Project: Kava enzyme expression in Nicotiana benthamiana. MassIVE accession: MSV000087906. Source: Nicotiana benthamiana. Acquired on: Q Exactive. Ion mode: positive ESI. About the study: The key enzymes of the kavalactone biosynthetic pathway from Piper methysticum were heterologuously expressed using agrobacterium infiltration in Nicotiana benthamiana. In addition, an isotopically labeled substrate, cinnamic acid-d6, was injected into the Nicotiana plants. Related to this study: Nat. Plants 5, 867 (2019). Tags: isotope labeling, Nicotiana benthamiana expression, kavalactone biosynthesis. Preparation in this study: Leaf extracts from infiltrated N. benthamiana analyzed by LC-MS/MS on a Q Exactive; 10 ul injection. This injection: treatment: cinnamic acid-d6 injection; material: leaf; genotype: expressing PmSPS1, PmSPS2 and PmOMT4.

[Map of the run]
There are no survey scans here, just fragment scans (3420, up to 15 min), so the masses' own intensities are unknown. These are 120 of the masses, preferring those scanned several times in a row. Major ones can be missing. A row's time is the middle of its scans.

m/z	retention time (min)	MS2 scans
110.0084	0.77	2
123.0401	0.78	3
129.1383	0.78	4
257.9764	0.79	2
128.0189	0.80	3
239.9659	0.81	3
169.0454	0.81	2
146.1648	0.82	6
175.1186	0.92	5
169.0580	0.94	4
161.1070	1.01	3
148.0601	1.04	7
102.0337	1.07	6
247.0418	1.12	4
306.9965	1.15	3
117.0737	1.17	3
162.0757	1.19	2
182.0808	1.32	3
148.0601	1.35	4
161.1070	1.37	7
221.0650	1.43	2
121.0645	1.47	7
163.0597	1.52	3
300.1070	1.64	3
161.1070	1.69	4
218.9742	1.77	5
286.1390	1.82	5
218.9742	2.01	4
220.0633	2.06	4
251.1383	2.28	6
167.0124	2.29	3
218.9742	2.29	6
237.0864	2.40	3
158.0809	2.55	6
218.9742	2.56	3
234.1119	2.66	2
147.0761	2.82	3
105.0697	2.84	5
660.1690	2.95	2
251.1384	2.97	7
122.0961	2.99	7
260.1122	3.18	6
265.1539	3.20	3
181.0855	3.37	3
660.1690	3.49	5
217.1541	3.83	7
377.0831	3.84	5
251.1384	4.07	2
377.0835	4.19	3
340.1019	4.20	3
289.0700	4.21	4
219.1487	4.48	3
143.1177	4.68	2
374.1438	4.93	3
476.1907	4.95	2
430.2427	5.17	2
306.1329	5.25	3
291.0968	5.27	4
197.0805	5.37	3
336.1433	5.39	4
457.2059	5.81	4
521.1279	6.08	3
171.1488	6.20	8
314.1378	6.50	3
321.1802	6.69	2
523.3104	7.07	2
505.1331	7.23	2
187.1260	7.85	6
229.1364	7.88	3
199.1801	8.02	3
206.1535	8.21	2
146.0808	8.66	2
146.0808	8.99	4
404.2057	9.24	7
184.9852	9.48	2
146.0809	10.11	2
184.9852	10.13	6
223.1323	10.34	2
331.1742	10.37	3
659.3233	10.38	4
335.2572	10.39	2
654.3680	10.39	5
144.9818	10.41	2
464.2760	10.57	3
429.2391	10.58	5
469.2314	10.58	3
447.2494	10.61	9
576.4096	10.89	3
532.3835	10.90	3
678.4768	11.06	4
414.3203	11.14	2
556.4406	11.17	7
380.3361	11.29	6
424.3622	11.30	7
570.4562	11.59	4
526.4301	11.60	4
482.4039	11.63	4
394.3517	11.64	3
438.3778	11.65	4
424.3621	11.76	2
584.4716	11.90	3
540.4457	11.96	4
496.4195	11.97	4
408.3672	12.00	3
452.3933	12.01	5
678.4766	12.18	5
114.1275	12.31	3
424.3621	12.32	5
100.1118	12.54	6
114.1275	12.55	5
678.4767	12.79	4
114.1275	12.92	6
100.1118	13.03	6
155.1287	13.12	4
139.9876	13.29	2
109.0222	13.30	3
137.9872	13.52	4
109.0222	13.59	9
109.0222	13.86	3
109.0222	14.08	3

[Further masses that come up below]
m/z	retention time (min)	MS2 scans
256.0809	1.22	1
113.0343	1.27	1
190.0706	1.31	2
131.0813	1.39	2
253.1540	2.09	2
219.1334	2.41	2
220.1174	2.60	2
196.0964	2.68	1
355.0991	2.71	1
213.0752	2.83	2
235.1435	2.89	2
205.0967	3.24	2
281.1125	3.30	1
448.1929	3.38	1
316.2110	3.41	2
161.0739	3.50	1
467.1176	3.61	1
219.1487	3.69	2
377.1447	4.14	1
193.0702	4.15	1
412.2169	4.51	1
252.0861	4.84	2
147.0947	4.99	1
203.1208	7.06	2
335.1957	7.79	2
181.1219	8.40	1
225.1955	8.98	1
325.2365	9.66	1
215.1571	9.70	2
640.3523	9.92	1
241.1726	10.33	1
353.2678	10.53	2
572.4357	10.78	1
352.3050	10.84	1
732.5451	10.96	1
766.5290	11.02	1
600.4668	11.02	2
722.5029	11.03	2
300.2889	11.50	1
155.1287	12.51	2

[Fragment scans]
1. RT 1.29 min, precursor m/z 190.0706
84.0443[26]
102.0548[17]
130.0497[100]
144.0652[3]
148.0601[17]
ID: Neutral formula C7H11NO5 ([M+H]+); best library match N-acetyl-dl-glutamic acid, SMILES OC(=O)C(CCC(=O)O)N=C(C)O.
Peak formulas, by exact mass: 148.0601 C5H10NO4+; 144.0652 C6H10NO3+; 130.0497 C5H8NO3+; 102.0548 C4H8NO2+; 84.0443 C4H6NO+

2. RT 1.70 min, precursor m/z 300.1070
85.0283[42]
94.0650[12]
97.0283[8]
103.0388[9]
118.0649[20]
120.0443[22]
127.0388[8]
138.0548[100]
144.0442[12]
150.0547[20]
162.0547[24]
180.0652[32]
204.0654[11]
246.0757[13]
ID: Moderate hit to N-(4-carboxyphenyl)hexopyranosylamine, C1(O)C(O)C(CO)OC(Nc2ccc(C(=O)O)cc2)C1O; C13H17NO7 as [M+H]+. The formula is firmer than the structure.
Peak formulas, by exact mass: 246.0757 C13H12NO4+; 204.0654 C11H10NO3+; 180.0652 C9H10NO3+; 162.0547 C9H8NO2+; 150.0547 C8H8NO2+; 144.0442 C9H6NO+; 138.0548 C7H8NO2+; 120.0443 C7H6NO+; 118.0649 C8H8N+; 85.0283 C4H5O2+

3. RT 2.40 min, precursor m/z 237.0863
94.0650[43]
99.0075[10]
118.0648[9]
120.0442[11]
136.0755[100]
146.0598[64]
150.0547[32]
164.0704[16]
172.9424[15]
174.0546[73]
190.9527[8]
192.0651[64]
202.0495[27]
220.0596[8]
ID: Formylkynurenine, C11H12N2O4, [M+H]+, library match (level 2). SMILES C(=O)Nc1ccccc1C(=O)CC(N)C(=O)O.
Peak formulas, by exact mass: 220.0596 C11H10NO4+; 202.0495 C11H8NO3+; 192.0651 C10H10NO3+; 174.0546 C10H8NO2+; 164.0704 C9H10NO2+; 150.0547 C8H8NO2+; 146.0598 C9H8NO+; 136.0755 C8H10NO+; 120.0442 C7H6NO+; 118.0648 C8H8N+; 99.0075 C4H3O3+; 94.0650 C6H8N+

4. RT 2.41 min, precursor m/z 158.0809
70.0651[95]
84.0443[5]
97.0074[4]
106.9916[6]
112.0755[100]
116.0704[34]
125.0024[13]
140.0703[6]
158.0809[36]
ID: [M+H]+ of C7H11NO3, probably N-acetylproline, CC(=O)N1CCCC1C(=O)O. (p = 0.82).
Peak formulas, by exact mass: 158.0809 C7H12NO3+ precursor; 140.0703 C7H10NO2+; 116.0704 C5H10NO2+; 112.0755 C6H10NO+; 84.0443 C4H6NO+; 70.0651 C4H8N+ pyrrolinium (proline/pyrrolidine immonium)
Ranked candidates for C7H11NO3 [M+H]+: 82% N-acetylproline, CC(=O)N1CCCC1C(=O)O; 18% other

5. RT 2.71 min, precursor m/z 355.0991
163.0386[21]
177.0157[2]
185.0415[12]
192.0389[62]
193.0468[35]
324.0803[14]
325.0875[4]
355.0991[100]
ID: [M+Na]+ of C14H20O9; a weak lead is Leonuriside A, COc1cc(O)cc(OC)c1OC1OC(CO)C(O)C(O)C1O or something close to it. (p = 0.52).
Peak formulas, by exact mass: 355.0991 C14H20NaO9+ precursor; 324.0803 C13H17NaO8+•; 193.0468 C8H10NaO4+; 192.0389 C8H9NaO4+•; 185.0415 C6H10NaO5+; 163.0386 C9H7O3+
Ranked candidates for C14H20O9 [M+Na]+: 32% Leonuriside A, COc1cc(O)cc(OC)c1OC1OC(CO)C(O)C(O)C1O; 16% Koaburaside, COc1cc(OC2OC(CO)C(O)C(O)C2O)cc(OC)c1O; 52% other

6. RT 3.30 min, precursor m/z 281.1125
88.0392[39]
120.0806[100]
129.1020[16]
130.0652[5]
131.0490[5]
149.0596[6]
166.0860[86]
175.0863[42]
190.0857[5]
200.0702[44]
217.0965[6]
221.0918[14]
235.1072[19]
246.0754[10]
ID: Putatively Asp-Phe (C13H16N2O5, [M+H]+): O=C(NC(Cc1ccccc1)C(=O)O)C(N)CC(=O)O.
Peak formulas, by exact mass: 246.0754 C13H12NO4+; 235.1072 C12H15N2O3+; 221.0918 C11H13N2O3+; 217.0965 C12H13N2O2+; 200.0702 C12H10NO2+; 190.0857 C11H12NO2+; 175.0863 C10H11N2O+; 166.0860 C9H12NO2+; 149.0596 C9H9O2+; 131.0490 C9H7O+; 130.0652 C9H8N+; 120.0806 C8H10N+ phenylalanine immonium; 88.0392 C3H6NO2+

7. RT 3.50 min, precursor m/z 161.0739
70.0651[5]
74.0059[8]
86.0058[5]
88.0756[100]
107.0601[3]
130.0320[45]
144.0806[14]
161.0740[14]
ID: [M+H]+ of C6H12N2OS, probably N-methylmorpholine-4-carbothioamide, CNC(=S)N1CCOCC1. (p = 0.72). Class: Oxazinanes.
Peak formulas, by exact mass: 161.0740 C6H13N2OS+ precursor; 130.0320 C5H8NOS+; 88.0756 C4H10NO+; 86.0058 C3H4NS+; 74.0059 C2H4NS+; 70.0651 C4H8N+
Ranked candidates for C6H12N2OS [M+H]+: 72% N-methylmorpholine-4-carbothioamide, CNC(=S)N1CCOCC1; 28% other

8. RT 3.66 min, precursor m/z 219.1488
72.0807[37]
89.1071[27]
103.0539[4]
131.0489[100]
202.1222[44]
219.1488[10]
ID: Likely Cinnamoyl putrescin, NCCCCNC(=O)C=Cc1ccccc1 or a close isomer (C13H18N2O, [M+H]+). (p = 0.84).
Peak formulas, by exact mass: 219.1488 C13H19N2O+ precursor; 202.1222 C13H16NO+; 131.0489 C9H7O+; 89.1071 C4H13N2+; 72.0807 C4H10N+
Ranked candidates for C13H18N2O [M+H]+: 34% Cinnamoyl putrescin, NCCCCNC(=O)C=Cc1ccccc1; 66% other

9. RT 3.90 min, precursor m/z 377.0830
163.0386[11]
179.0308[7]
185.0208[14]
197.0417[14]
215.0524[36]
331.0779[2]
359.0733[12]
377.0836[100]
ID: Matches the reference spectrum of Chlorogenic Acid. Formula C16H18O9, ion [M+Na]+, structure O=C(C=Cc1ccc(O)c(O)c1)OC1CC(O)(C(=O)O)CC(O)C1O.
Peak formulas, by exact mass: 377.0836 C16H18NaO9+ precursor; 359.0733 C16H16NaO8+; 215.0524 C7H12NaO6+; 197.0417 C7H10NaO5+; 185.0208 C9H6NaO3+; 179.0308 C7H8NaO4+; 163.0386 C9H7O3+ caffeoyl acylium

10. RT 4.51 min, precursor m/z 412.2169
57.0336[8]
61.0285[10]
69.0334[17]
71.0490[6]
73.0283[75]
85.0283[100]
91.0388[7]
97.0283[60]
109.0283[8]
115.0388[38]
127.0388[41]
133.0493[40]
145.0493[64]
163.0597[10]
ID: C17H30O10, seen as [M+NH4]+. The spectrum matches 3-Hexenylvicianoside, CCC=CCCOC1OC(COC2OCC(O)C(O)C2O)C(O)C(O)C1O (MSI level 2). Regioisomers cannot be ruled out by MS2.
Peak formulas, by exact mass: 163.0597 C6H11O5+; 145.0493 C6H9O4+; 133.0493 C5H9O4+; 127.0388 C6H7O3+; 115.0388 C5H7O3+; 109.0283 C6H5O2+; 97.0283 C5H5O2+; 91.0388 C3H7O3+; 85.0283 C4H5O2+; 73.0283 C3H5O2+; 71.0490 C4H7O+; 69.0334 C4H5O+; 61.0285 C2H5O2+; 57.0336 C3H5O+

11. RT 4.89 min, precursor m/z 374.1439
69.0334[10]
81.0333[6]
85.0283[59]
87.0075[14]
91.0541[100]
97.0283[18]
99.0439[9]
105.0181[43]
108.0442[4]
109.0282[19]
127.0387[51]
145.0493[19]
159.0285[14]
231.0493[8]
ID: [M+NH4]+ of C16H20O9; a weak lead is O=C(O)CC(=O)OCC1OC(OCc2ccccc2)C(O)C(O)C1O or something close to it. (p = 0.56).
Peak formulas, by exact mass: 231.0493 C9H11O7+; 159.0285 C6H7O5+; 145.0493 C6H9O4+; 127.0387 C6H7O3+; 109.0282 C6H5O2+; 105.0181 C3H5O4+; 99.0439 C5H7O2+; 97.0283 C5H5O2+; 91.0541 C7H7+; 87.0075 C3H3O3+; 85.0283 C4H5O2+; 81.0333 C5H5O+; 69.0334 C4H5O+

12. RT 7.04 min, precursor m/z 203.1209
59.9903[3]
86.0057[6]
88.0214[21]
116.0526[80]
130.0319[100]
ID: [M+H]+ of C9H18N2OS, probably N,N-diethylmorpholine-4-carbothioamide, CCN(CC)C(=S)N1CCOCC1. (p = 0.72).
Peak formulas, by exact mass: 130.0319 C5H8NOS+; 116.0526 C5H10NS+; 88.0214 C3H6NS+; 86.0057 C3H4NS+
Ranked candidates for C9H18N2OS [M+H]+: 72% N,N-diethylmorpholine-4-carbothioamide, CCN(CC)C(=S)N1CCOCC1; 28% other

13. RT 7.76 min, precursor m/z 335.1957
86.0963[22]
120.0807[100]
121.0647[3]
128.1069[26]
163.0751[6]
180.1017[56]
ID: [M+H]+ of C18H26N2O4; a weak lead is COC(=O)C(Cc1ccccc1)NC(=O)C(CC(C)C)NC(C)=O or something close to it. (p = 0.63).
Peak formulas, by exact mass: 180.1017 C10H14NO2+; 163.0751 C10H11O2+; 128.1069 C7H14NO+; 120.0807 C8H10N+; 86.0963 C5H12N+

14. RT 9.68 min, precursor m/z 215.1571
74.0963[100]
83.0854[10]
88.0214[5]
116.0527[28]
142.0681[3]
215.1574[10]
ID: [M+H]+ of C11H22N2S, probably 3-cyclohexyl-1,1-diethylthiourea, CCN(CC)C(=S)NC1CCCCC1. (p = 0.77). Class: Thioureas.
Peak formulas, by exact mass: 215.1574 C11H23N2S+ precursor; 116.0527 C5H10NS+; 88.0214 C3H6NS+; 83.0854 C6H11+; 74.0963 C4H12N+
Ranked candidates for C11H22N2S [M+H]+: 77% 3-cyclohexyl-1,1-diethylthiourea, CCN(CC)C(=S)NC1CCCCC1; 23% other

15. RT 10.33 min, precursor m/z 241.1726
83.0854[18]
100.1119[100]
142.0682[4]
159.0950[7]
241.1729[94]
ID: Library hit: N,N'-Dicyclohexylthiourea; C13H24N2S; [M+H]+; C1CCCC(NC(=S)NC2CCCCC2)C1.
Peak formulas, by exact mass: 241.1729 C13H25N2S+ precursor; 159.0950 C7H15N2S+; 142.0682 C7H12NS+; 100.1119 C6H14N+; 83.0854 C6H11+

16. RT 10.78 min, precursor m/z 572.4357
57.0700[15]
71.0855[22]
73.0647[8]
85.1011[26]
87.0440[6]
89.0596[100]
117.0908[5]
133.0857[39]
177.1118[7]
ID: [M+NH4]+ of C28H58O10; a weak lead is CCCCCCCCCCOCCOCCOCCOCCOCCOCCOCCOCCOCCO or something close to it. (p = 0.54).
Peak formulas, by exact mass: 177.1118 C8H17O4+; 133.0857 C6H13O3+; 117.0908 C6H13O2+; 89.0596 C4H9O2+; 87.0440 C4H7O2+; 85.1011 C6H13+; 73.0647 C4H9O+; 71.0855 C5H11+; 57.0700 C4H9+

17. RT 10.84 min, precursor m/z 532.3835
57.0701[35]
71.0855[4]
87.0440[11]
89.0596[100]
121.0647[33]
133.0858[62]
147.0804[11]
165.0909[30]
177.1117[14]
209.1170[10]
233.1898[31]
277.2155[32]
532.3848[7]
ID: [M+NH4]+ of C28H50O8, probably CC(C)(C)CC(C)(C)c1ccc(OCCOCCOCCOCCOCCOCCOCCO)cc1. (p = 0.78).
Peak formulas, by exact mass: 532.3848 C28H54NO8+ precursor; 277.2155 C18H29O2+; 233.1898 C16H25O+; 209.1170 C12H17O3+; 165.0909 C10H13O2+; 147.0804 C10H11O+; 121.0647 C8H9O+; 87.0440 C4H7O2+; 71.0855 C5H11+; 57.0701 C4H9+
Ranked candidates for C28H50O8 [M+NH4]+: 78% CC(C)(C)CC(C)(C)c1ccc(OCCOCCOCCOCCOCCOCCOCCO)cc1; 22% other

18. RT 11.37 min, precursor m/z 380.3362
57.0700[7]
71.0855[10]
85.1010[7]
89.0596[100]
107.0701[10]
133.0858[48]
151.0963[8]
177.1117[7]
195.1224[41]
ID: Likely 3,6,9,12-Tetraoxatetracosan-1-ol, CCCCCCCCCCCCOCCOCCOCCOCCO or a close isomer (C20H42O5, [M+NH4]+). (p = 0.81). Class: Organooxygen compounds.
Peak formulas, by exact mass: 195.1224 C8H19O5+; 151.0963 C6H15O4+; 107.0701 C4H11O3+; 85.1010 C6H13+; 71.0855 C5H11+; 57.0700 C4H9+

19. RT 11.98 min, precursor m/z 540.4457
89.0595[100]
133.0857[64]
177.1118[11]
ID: [M+NH4]+ of C28H58O8; a weak lead is CCCCCCCCCCCCCCOCCOCCOCCOCCOCCOCCOCCO or something close to it. (p = 0.58)

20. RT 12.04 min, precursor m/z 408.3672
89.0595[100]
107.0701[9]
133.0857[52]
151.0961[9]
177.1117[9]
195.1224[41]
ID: [M+NH4]+ of C22H46O5; a weak lead is 2-[2-[2-(2-tetradecoxyethoxy)ethoxy]ethoxy]ethanol, CCCCCCCCCCCCCCOCCOCCOCCOCCO or something close to it. (p = 0.65).
Peak formulas, by exact mass: 195.1224 C8H19O5+; 151.0961 C6H15O4+; 107.0701 C4H11O3+

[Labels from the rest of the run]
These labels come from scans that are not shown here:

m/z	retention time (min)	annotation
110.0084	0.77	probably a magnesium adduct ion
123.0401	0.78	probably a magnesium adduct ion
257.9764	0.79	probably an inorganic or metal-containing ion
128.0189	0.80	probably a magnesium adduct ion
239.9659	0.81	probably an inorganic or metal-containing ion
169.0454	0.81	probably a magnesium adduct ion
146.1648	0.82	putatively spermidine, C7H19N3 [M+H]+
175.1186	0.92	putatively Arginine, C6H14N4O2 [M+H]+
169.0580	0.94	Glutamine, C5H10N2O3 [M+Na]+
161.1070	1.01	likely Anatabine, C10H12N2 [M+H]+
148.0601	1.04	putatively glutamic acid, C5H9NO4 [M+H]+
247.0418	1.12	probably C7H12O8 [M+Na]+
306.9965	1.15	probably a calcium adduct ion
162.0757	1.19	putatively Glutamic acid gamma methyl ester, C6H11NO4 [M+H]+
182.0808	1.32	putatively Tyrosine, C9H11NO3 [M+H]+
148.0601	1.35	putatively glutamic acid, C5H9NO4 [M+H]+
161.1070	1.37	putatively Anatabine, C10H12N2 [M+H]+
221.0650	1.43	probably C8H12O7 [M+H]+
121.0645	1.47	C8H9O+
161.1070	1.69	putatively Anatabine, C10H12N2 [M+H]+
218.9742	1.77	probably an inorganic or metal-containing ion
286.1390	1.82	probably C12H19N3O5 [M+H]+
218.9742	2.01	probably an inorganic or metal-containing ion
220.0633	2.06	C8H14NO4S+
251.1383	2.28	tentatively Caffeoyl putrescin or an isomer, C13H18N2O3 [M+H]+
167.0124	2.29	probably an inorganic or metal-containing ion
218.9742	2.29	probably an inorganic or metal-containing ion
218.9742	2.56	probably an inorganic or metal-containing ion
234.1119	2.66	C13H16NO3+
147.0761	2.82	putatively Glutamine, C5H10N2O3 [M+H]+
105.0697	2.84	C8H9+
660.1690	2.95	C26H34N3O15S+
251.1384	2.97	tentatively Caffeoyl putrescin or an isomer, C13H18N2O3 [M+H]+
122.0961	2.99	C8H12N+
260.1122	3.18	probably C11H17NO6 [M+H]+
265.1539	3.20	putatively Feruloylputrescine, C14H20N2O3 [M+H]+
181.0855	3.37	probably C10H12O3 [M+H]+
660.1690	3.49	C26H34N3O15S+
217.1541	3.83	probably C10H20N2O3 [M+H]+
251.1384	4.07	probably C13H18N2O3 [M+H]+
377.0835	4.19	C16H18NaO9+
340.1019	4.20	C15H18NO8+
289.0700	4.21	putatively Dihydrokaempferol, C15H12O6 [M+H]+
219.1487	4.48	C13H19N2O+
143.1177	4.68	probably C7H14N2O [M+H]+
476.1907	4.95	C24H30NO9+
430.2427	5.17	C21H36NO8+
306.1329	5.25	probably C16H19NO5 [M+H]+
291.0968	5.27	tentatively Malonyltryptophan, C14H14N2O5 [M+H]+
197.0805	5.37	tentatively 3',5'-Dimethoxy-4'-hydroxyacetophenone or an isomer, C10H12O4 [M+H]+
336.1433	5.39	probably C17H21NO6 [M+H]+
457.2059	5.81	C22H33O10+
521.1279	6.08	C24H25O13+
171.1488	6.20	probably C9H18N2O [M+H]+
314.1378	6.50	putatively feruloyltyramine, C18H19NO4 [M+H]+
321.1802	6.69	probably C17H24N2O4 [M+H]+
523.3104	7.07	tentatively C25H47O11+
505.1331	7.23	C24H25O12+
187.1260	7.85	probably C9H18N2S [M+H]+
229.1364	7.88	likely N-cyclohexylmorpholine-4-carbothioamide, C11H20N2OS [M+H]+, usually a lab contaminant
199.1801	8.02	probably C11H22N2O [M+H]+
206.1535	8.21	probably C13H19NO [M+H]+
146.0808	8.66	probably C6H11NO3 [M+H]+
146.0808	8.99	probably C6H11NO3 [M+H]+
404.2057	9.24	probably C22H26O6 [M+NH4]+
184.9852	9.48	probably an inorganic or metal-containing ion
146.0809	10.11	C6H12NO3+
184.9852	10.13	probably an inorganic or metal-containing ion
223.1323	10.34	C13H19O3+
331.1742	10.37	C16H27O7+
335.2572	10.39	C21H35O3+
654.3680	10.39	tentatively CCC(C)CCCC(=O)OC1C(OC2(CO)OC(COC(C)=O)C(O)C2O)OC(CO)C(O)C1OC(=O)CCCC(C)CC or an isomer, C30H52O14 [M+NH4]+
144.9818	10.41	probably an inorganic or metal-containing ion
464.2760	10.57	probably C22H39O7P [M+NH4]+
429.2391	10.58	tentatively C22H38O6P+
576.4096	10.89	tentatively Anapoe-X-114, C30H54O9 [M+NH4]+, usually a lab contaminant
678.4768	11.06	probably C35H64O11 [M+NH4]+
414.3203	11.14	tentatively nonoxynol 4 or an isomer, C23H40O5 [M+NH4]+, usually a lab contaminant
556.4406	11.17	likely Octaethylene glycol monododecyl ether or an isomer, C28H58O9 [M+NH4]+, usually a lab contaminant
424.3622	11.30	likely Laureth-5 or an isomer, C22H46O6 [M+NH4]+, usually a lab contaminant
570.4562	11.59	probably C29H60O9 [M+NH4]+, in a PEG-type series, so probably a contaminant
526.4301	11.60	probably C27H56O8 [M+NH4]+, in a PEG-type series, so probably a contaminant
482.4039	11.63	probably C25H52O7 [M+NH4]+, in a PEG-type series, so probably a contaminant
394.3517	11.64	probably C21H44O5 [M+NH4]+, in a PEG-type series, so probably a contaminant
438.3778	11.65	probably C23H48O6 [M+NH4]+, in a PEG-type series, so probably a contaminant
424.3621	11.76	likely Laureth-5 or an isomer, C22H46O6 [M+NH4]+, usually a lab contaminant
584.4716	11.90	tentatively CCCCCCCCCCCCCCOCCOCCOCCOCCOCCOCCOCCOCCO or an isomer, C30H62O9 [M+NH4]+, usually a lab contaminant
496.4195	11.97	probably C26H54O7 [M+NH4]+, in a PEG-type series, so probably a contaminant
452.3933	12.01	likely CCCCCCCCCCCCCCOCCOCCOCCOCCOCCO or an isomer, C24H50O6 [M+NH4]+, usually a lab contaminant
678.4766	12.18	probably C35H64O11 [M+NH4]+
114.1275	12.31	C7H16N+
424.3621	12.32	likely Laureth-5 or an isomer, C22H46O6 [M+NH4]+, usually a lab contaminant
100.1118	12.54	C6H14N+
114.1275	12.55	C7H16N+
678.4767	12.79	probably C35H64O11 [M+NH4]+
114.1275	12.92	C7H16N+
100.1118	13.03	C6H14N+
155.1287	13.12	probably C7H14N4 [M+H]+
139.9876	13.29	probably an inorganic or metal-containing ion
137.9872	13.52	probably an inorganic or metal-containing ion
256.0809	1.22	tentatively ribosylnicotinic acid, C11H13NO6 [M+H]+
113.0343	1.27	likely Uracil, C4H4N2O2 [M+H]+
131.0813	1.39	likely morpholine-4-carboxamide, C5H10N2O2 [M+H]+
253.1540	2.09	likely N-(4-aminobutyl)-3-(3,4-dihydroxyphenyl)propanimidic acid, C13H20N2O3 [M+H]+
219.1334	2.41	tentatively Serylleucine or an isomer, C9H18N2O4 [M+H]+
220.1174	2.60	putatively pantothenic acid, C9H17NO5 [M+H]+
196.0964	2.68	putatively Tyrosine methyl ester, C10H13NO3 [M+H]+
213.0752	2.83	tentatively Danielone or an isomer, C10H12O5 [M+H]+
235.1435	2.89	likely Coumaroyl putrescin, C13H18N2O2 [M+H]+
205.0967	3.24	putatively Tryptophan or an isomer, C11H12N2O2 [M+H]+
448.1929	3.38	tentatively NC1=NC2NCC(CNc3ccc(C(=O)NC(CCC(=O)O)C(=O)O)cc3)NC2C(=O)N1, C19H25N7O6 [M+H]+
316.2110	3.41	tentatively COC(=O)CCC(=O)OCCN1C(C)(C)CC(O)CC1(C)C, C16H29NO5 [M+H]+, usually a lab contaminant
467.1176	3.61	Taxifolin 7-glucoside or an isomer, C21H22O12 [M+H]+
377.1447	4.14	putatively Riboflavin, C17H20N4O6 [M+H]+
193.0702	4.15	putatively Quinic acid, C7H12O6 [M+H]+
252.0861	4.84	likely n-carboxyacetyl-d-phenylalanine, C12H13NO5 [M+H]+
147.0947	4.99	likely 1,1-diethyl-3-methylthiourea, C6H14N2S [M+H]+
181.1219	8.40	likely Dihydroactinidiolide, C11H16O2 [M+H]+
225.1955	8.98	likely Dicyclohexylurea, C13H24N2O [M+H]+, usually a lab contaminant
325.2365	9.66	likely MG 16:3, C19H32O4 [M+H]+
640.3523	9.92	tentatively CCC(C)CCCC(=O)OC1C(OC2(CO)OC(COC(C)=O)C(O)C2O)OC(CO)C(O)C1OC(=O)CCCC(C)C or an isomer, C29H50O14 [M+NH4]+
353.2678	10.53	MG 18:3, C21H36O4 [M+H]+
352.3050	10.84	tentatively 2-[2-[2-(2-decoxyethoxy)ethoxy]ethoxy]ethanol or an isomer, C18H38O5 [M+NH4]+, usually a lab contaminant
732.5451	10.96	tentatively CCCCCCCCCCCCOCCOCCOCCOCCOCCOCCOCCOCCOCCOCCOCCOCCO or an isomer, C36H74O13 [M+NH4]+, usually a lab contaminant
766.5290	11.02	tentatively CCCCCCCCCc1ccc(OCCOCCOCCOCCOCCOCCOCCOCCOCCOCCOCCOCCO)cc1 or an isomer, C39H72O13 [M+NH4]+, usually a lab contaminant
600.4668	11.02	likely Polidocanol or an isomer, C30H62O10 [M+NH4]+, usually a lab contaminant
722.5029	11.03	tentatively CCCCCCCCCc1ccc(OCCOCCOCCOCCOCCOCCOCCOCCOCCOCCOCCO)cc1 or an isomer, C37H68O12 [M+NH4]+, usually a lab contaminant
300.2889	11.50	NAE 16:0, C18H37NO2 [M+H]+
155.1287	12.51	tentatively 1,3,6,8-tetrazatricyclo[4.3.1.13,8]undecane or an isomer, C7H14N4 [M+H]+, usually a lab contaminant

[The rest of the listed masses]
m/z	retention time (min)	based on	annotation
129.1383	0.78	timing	probably [M+H-NH3]+ of the molecule that gives 146.1648 (putatively spermidine)
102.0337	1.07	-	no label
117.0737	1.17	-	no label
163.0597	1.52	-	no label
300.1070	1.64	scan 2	tentatively N-(4-carboxyphenyl)hexopyranosylamine or an isomer, C13H17NO7 [M+H]+
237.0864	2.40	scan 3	putatively Formylkynurenine, C11H12N2O4 [M+H]+
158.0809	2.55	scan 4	likely N-acetylproline, C7H11NO3 [M+H]+
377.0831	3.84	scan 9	putatively Chlorogenic Acid, C16H18O9 [M+Na]+
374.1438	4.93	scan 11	tentatively O=C(O)CC(=O)OCC1OC(OCc2ccccc2)C(O)C(O)C1O or an isomer, C16H20O9 [M+NH4]+
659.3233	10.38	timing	probably [M+Na]+ of the molecule that gives 654.3680 (C30H52O14)
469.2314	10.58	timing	probably [M+Na]+ of the molecule that gives 464.2760 (C22H39O7P)
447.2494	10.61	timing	probably [M+H]+ of the molecule that gives 464.2760 (C22H39O7P)
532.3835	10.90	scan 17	likely CC(C)(C)CC(C)(C)c1ccc(OCCOCCOCCOCCOCCOCCOCCO)cc1, C28H50O8 [M+NH4]+, usually a lab contaminant
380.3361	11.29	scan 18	likely 3,6,9,12-Tetraoxatetracosan-1-ol or an isomer, C20H42O5 [M+NH4]+, usually a lab contaminant
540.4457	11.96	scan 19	tentatively CCCCCCCCCCCCCCOCCOCCOCCOCCOCCOCCOCCO or an isomer, C28H58O8 [M+NH4]+, usually a lab contaminant
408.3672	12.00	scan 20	tentatively 2-[2-[2-(2-tetradecoxyethoxy)ethoxy]ethoxy]ethanol or an isomer, C22H46O5 [M+NH4]+, usually a lab contaminant
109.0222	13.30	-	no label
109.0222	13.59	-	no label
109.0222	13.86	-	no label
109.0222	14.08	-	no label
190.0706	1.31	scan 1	putatively N-acetyl-dl-glutamic acid, C7H11NO5 [M+H]+
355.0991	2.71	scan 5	tentatively Leonuriside A or an isomer, C14H20O9 [M+Na]+
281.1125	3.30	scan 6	putatively Asp-Phe, C13H16N2O5 [M+H]+
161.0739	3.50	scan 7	likely N-methylmorpholine-4-carbothioamide, C6H12N2OS [M+H]+
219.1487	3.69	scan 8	likely Cinnamoyl putrescin or an isomer, C13H18N2O [M+H]+
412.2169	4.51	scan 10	putatively 3-Hexenylvicianoside or an isomer, C17H30O10 [M+NH4]+
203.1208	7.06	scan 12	likely N,N-diethylmorpholine-4-carbothioamide, C9H18N2OS [M+H]+, usually a lab contaminant
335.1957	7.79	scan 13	tentatively COC(=O)C(Cc1ccccc1)NC(=O)C(CC(C)C)NC(C)=O or an isomer, C18H26N2O4 [M+H]+
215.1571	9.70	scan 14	likely 3-cyclohexyl-1,1-diethylthiourea, C11H22N2S [M+H]+, usually a lab contaminant
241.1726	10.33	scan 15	putatively N,N'-Dicyclohexylthiourea, C13H24N2S [M+H]+, usually a lab contaminant
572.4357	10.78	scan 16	tentatively CCCCCCCCCCOCCOCCOCCOCCOCCOCCOCCOCCOCCO or an isomer, C28H58O10 [M+NH4]+, usually a lab contaminant

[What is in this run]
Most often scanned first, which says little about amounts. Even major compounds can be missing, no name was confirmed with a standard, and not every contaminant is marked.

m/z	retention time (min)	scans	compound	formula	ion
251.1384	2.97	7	tentatively Caffeoyl putrescin or an isomer	C13H18N2O3	[M+H]+
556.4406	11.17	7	likely Octaethylene glycol monododecyl ether or an isomer, usually a lab contaminant	C28H58O9	[M+NH4]+
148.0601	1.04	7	putatively glutamic acid	C5H9NO4	[M+H]+
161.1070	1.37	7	putatively Anatabine	C10H12N2	[M+H]+
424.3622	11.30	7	likely Laureth-5 or an isomer, usually a lab contaminant	C22H46O6	[M+NH4]+
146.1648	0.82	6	putatively spermidine	C7H19N3	[M+H]+
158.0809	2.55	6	likely N-acetylproline	C7H11NO3	[M+H]+
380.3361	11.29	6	likely 3,6,9,12-Tetraoxatetracosan-1-ol or an isomer, usually a lab contaminant	C20H42O5	[M+NH4]+
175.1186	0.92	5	putatively Arginine	C6H14N4O2	[M+H]+
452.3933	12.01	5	likely CCCCCCCCCCCCCCOCCOCCOCCOCCOCCO or an isomer, usually a lab contaminant	C24H50O6	[M+NH4]+
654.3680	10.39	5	tentatively CCC(C)CCCC(=O)OC1C(OC2(CO)OC(COC(C)=O)C(O)C2O)OC(CO)C(O)C1OC(=O)CCCC(C)CC or an isomer	C30H52O14	[M+NH4]+
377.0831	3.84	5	putatively Chlorogenic Acid	C16H18O9	[M+Na]+
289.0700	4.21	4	putatively Dihydrokaempferol	C15H12O6	[M+H]+
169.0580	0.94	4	Glutamine	C5H10N2O3	[M+Na]+
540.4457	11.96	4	tentatively CCCCCCCCCCCCCCOCCOCCOCCOCCOCCOCCOCCO or an isomer, usually a lab contaminant	C28H58O8	[M+NH4]+
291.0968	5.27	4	tentatively Malonyltryptophan	C14H14N2O5	[M+H]+
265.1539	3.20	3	putatively Feruloylputrescine	C14H20N2O3	[M+H]+
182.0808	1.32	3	putatively Tyrosine	C9H11NO3	[M+H]+
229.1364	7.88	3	likely N-cyclohexylmorpholine-4-carbothioamide, usually a lab contaminant	C11H20N2OS	[M+H]+
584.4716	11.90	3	tentatively CCCCCCCCCCCCCCOCCOCCOCCOCCOCCOCCOCCOCCO or an isomer, usually a lab contaminant	C30H62O9	[M+NH4]+
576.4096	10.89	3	tentatively Anapoe-X-114, usually a lab contaminant	C30H54O9	[M+NH4]+
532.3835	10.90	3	likely CC(C)(C)CC(C)(C)c1ccc(OCCOCCOCCOCCOCCOCCOCCO)cc1, usually a lab contaminant	C28H50O8	[M+NH4]+
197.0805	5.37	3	tentatively 3',5'-Dimethoxy-4'-hydroxyacetophenone or an isomer	C10H12O4	[M+H]+
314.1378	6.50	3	putatively feruloyltyramine	C18H19NO4	[M+H]+
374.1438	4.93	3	tentatively O=C(O)CC(=O)OCC1OC(OCc2ccccc2)C(O)C(O)C1O or an isomer	C16H20O9	[M+NH4]+
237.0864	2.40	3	putatively Formylkynurenine	C11H12N2O4	[M+H]+
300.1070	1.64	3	tentatively N-(4-carboxyphenyl)hexopyranosylamine or an isomer	C13H17NO7	[M+H]+
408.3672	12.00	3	tentatively 2-[2-[2-(2-tetradecoxyethoxy)ethoxy]ethoxy]ethanol or an isomer, usually a lab contaminant	C22H46O5	[M+NH4]+
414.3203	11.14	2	tentatively nonoxynol 4 or an isomer, usually a lab contaminant	C23H40O5	[M+NH4]+
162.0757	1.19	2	putatively Glutamic acid gamma methyl ester	C6H11NO4	[M+H]+
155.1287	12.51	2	tentatively 1,3,6,8-tetrazatricyclo[4.3.1.13,8]undecane or an isomer, usually a lab contaminant	C7H14N4	[M+H]+
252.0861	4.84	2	likely n-carboxyacetyl-d-phenylalanine	C12H13NO5	[M+H]+
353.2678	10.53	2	MG 18:3	C21H36O4	[M+H]+
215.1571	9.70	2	likely 3-cyclohexyl-1,1-diethylthiourea, usually a lab contaminant	C11H22N2S	[M+H]+
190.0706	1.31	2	putatively N-acetyl-dl-glutamic acid	C7H11NO5	[M+H]+
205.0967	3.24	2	putatively Tryptophan or an isomer	C11H12N2O2	[M+H]+
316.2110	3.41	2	tentatively COC(=O)CCC(=O)OCCN1C(C)(C)CC(O)CC1(C)C, usually a lab contaminant	C16H29NO5	[M+H]+
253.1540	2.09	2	likely N-(4-aminobutyl)-3-(3,4-dihydroxyphenyl)propanimidic acid	C13H20N2O3	[M+H]+
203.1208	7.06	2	likely N,N-diethylmorpholine-4-carbothioamide, usually a lab contaminant	C9H18N2OS	[M+H]+
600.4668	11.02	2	likely Polidocanol or an isomer, usually a lab contaminant	C30H62O10	[M+NH4]+
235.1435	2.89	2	likely Coumaroyl putrescin	C13H18N2O2	[M+H]+
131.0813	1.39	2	likely morpholine-4-carboxamide	C5H10N2O2	[M+H]+
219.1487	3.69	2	likely Cinnamoyl putrescin or an isomer	C13H18N2O	[M+H]+
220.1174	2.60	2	putatively pantothenic acid	C9H17NO5	[M+H]+
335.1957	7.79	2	tentatively COC(=O)C(Cc1ccccc1)NC(=O)C(CC(C)C)NC(C)=O or an isomer	C18H26N2O4	[M+H]+
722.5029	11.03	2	tentatively CCCCCCCCCc1ccc(OCCOCCOCCOCCOCCOCCOCCOCCOCCOCCOCCO)cc1 or an isomer, usually a lab contaminant	C37H68O12	[M+NH4]+
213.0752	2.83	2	tentatively Danielone or an isomer	C10H12O5	[M+H]+
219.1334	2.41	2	tentatively Serylleucine or an isomer	C9H18N2O4	[M+H]+
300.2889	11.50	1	NAE 16:0	C18H37NO2	[M+H]+
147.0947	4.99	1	likely 1,1-diethyl-3-methylthiourea	C6H14N2S	[M+H]+
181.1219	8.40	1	likely Dihydroactinidiolide	C11H16O2	[M+H]+
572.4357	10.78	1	tentatively CCCCCCCCCCOCCOCCOCCOCCOCCOCCOCCOCCOCCO or an isomer, usually a lab contaminant	C28H58O10	[M+NH4]+
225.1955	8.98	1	likely Dicyclohexylurea, usually a lab contaminant	C13H24N2O	[M+H]+
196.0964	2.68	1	putatively Tyrosine methyl ester	C10H13NO3	[M+H]+
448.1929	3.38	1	tentatively NC1=NC2NCC(CNc3ccc(C(=O)NC(CCC(=O)O)C(=O)O)cc3)NC2C(=O)N1	C19H25N7O6	[M+H]+
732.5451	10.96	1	tentatively CCCCCCCCCCCCOCCOCCOCCOCCOCCOCCOCCOCCOCCOCCOCCOCCO or an isomer, usually a lab contaminant	C36H74O13	[M+NH4]+
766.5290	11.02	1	tentatively CCCCCCCCCc1ccc(OCCOCCOCCOCCOCCOCCOCCOCCOCCOCCOCCOCCO)cc1 or an isomer, usually a lab contaminant	C39H72O13	[M+NH4]+
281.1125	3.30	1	putatively Asp-Phe	C13H16N2O5	[M+H]+
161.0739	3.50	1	likely N-methylmorpholine-4-carbothioamide	C6H12N2OS	[M+H]+
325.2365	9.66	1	likely MG 16:3	C19H32O4	[M+H]+
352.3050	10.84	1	tentatively 2-[2-[2-(2-decoxyethoxy)ethoxy]ethoxy]ethanol or an isomer, usually a lab contaminant	C18H38O5	[M+NH4]+
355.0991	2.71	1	tentatively Leonuriside A or an isomer	C14H20O9	[M+Na]+
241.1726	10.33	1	putatively N,N'-Dicyclohexylthiourea, usually a lab contaminant	C13H24N2S	[M+H]+
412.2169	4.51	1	putatively 3-Hexenylvicianoside or an isomer	C17H30O10	[M+NH4]+
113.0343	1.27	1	likely Uracil	C4H4N2O2	[M+H]+
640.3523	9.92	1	tentatively CCC(C)CCCC(=O)OC1C(OC2(CO)OC(COC(C)=O)C(O)C2O)OC(CO)C(O)C1OC(=O)CCCC(C)C or an isomer	C29H50O14	[M+NH4]+
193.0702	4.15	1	putatively Quinic acid	C7H12O6	[M+H]+
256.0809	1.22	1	tentatively ribosylnicotinic acid	C11H13NO6	[M+H]+
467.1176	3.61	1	Taxifolin 7-glucoside or an isomer	C21H22O12	[M+H]+
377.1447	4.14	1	putatively Riboflavin	C17H20N4O6	[M+H]+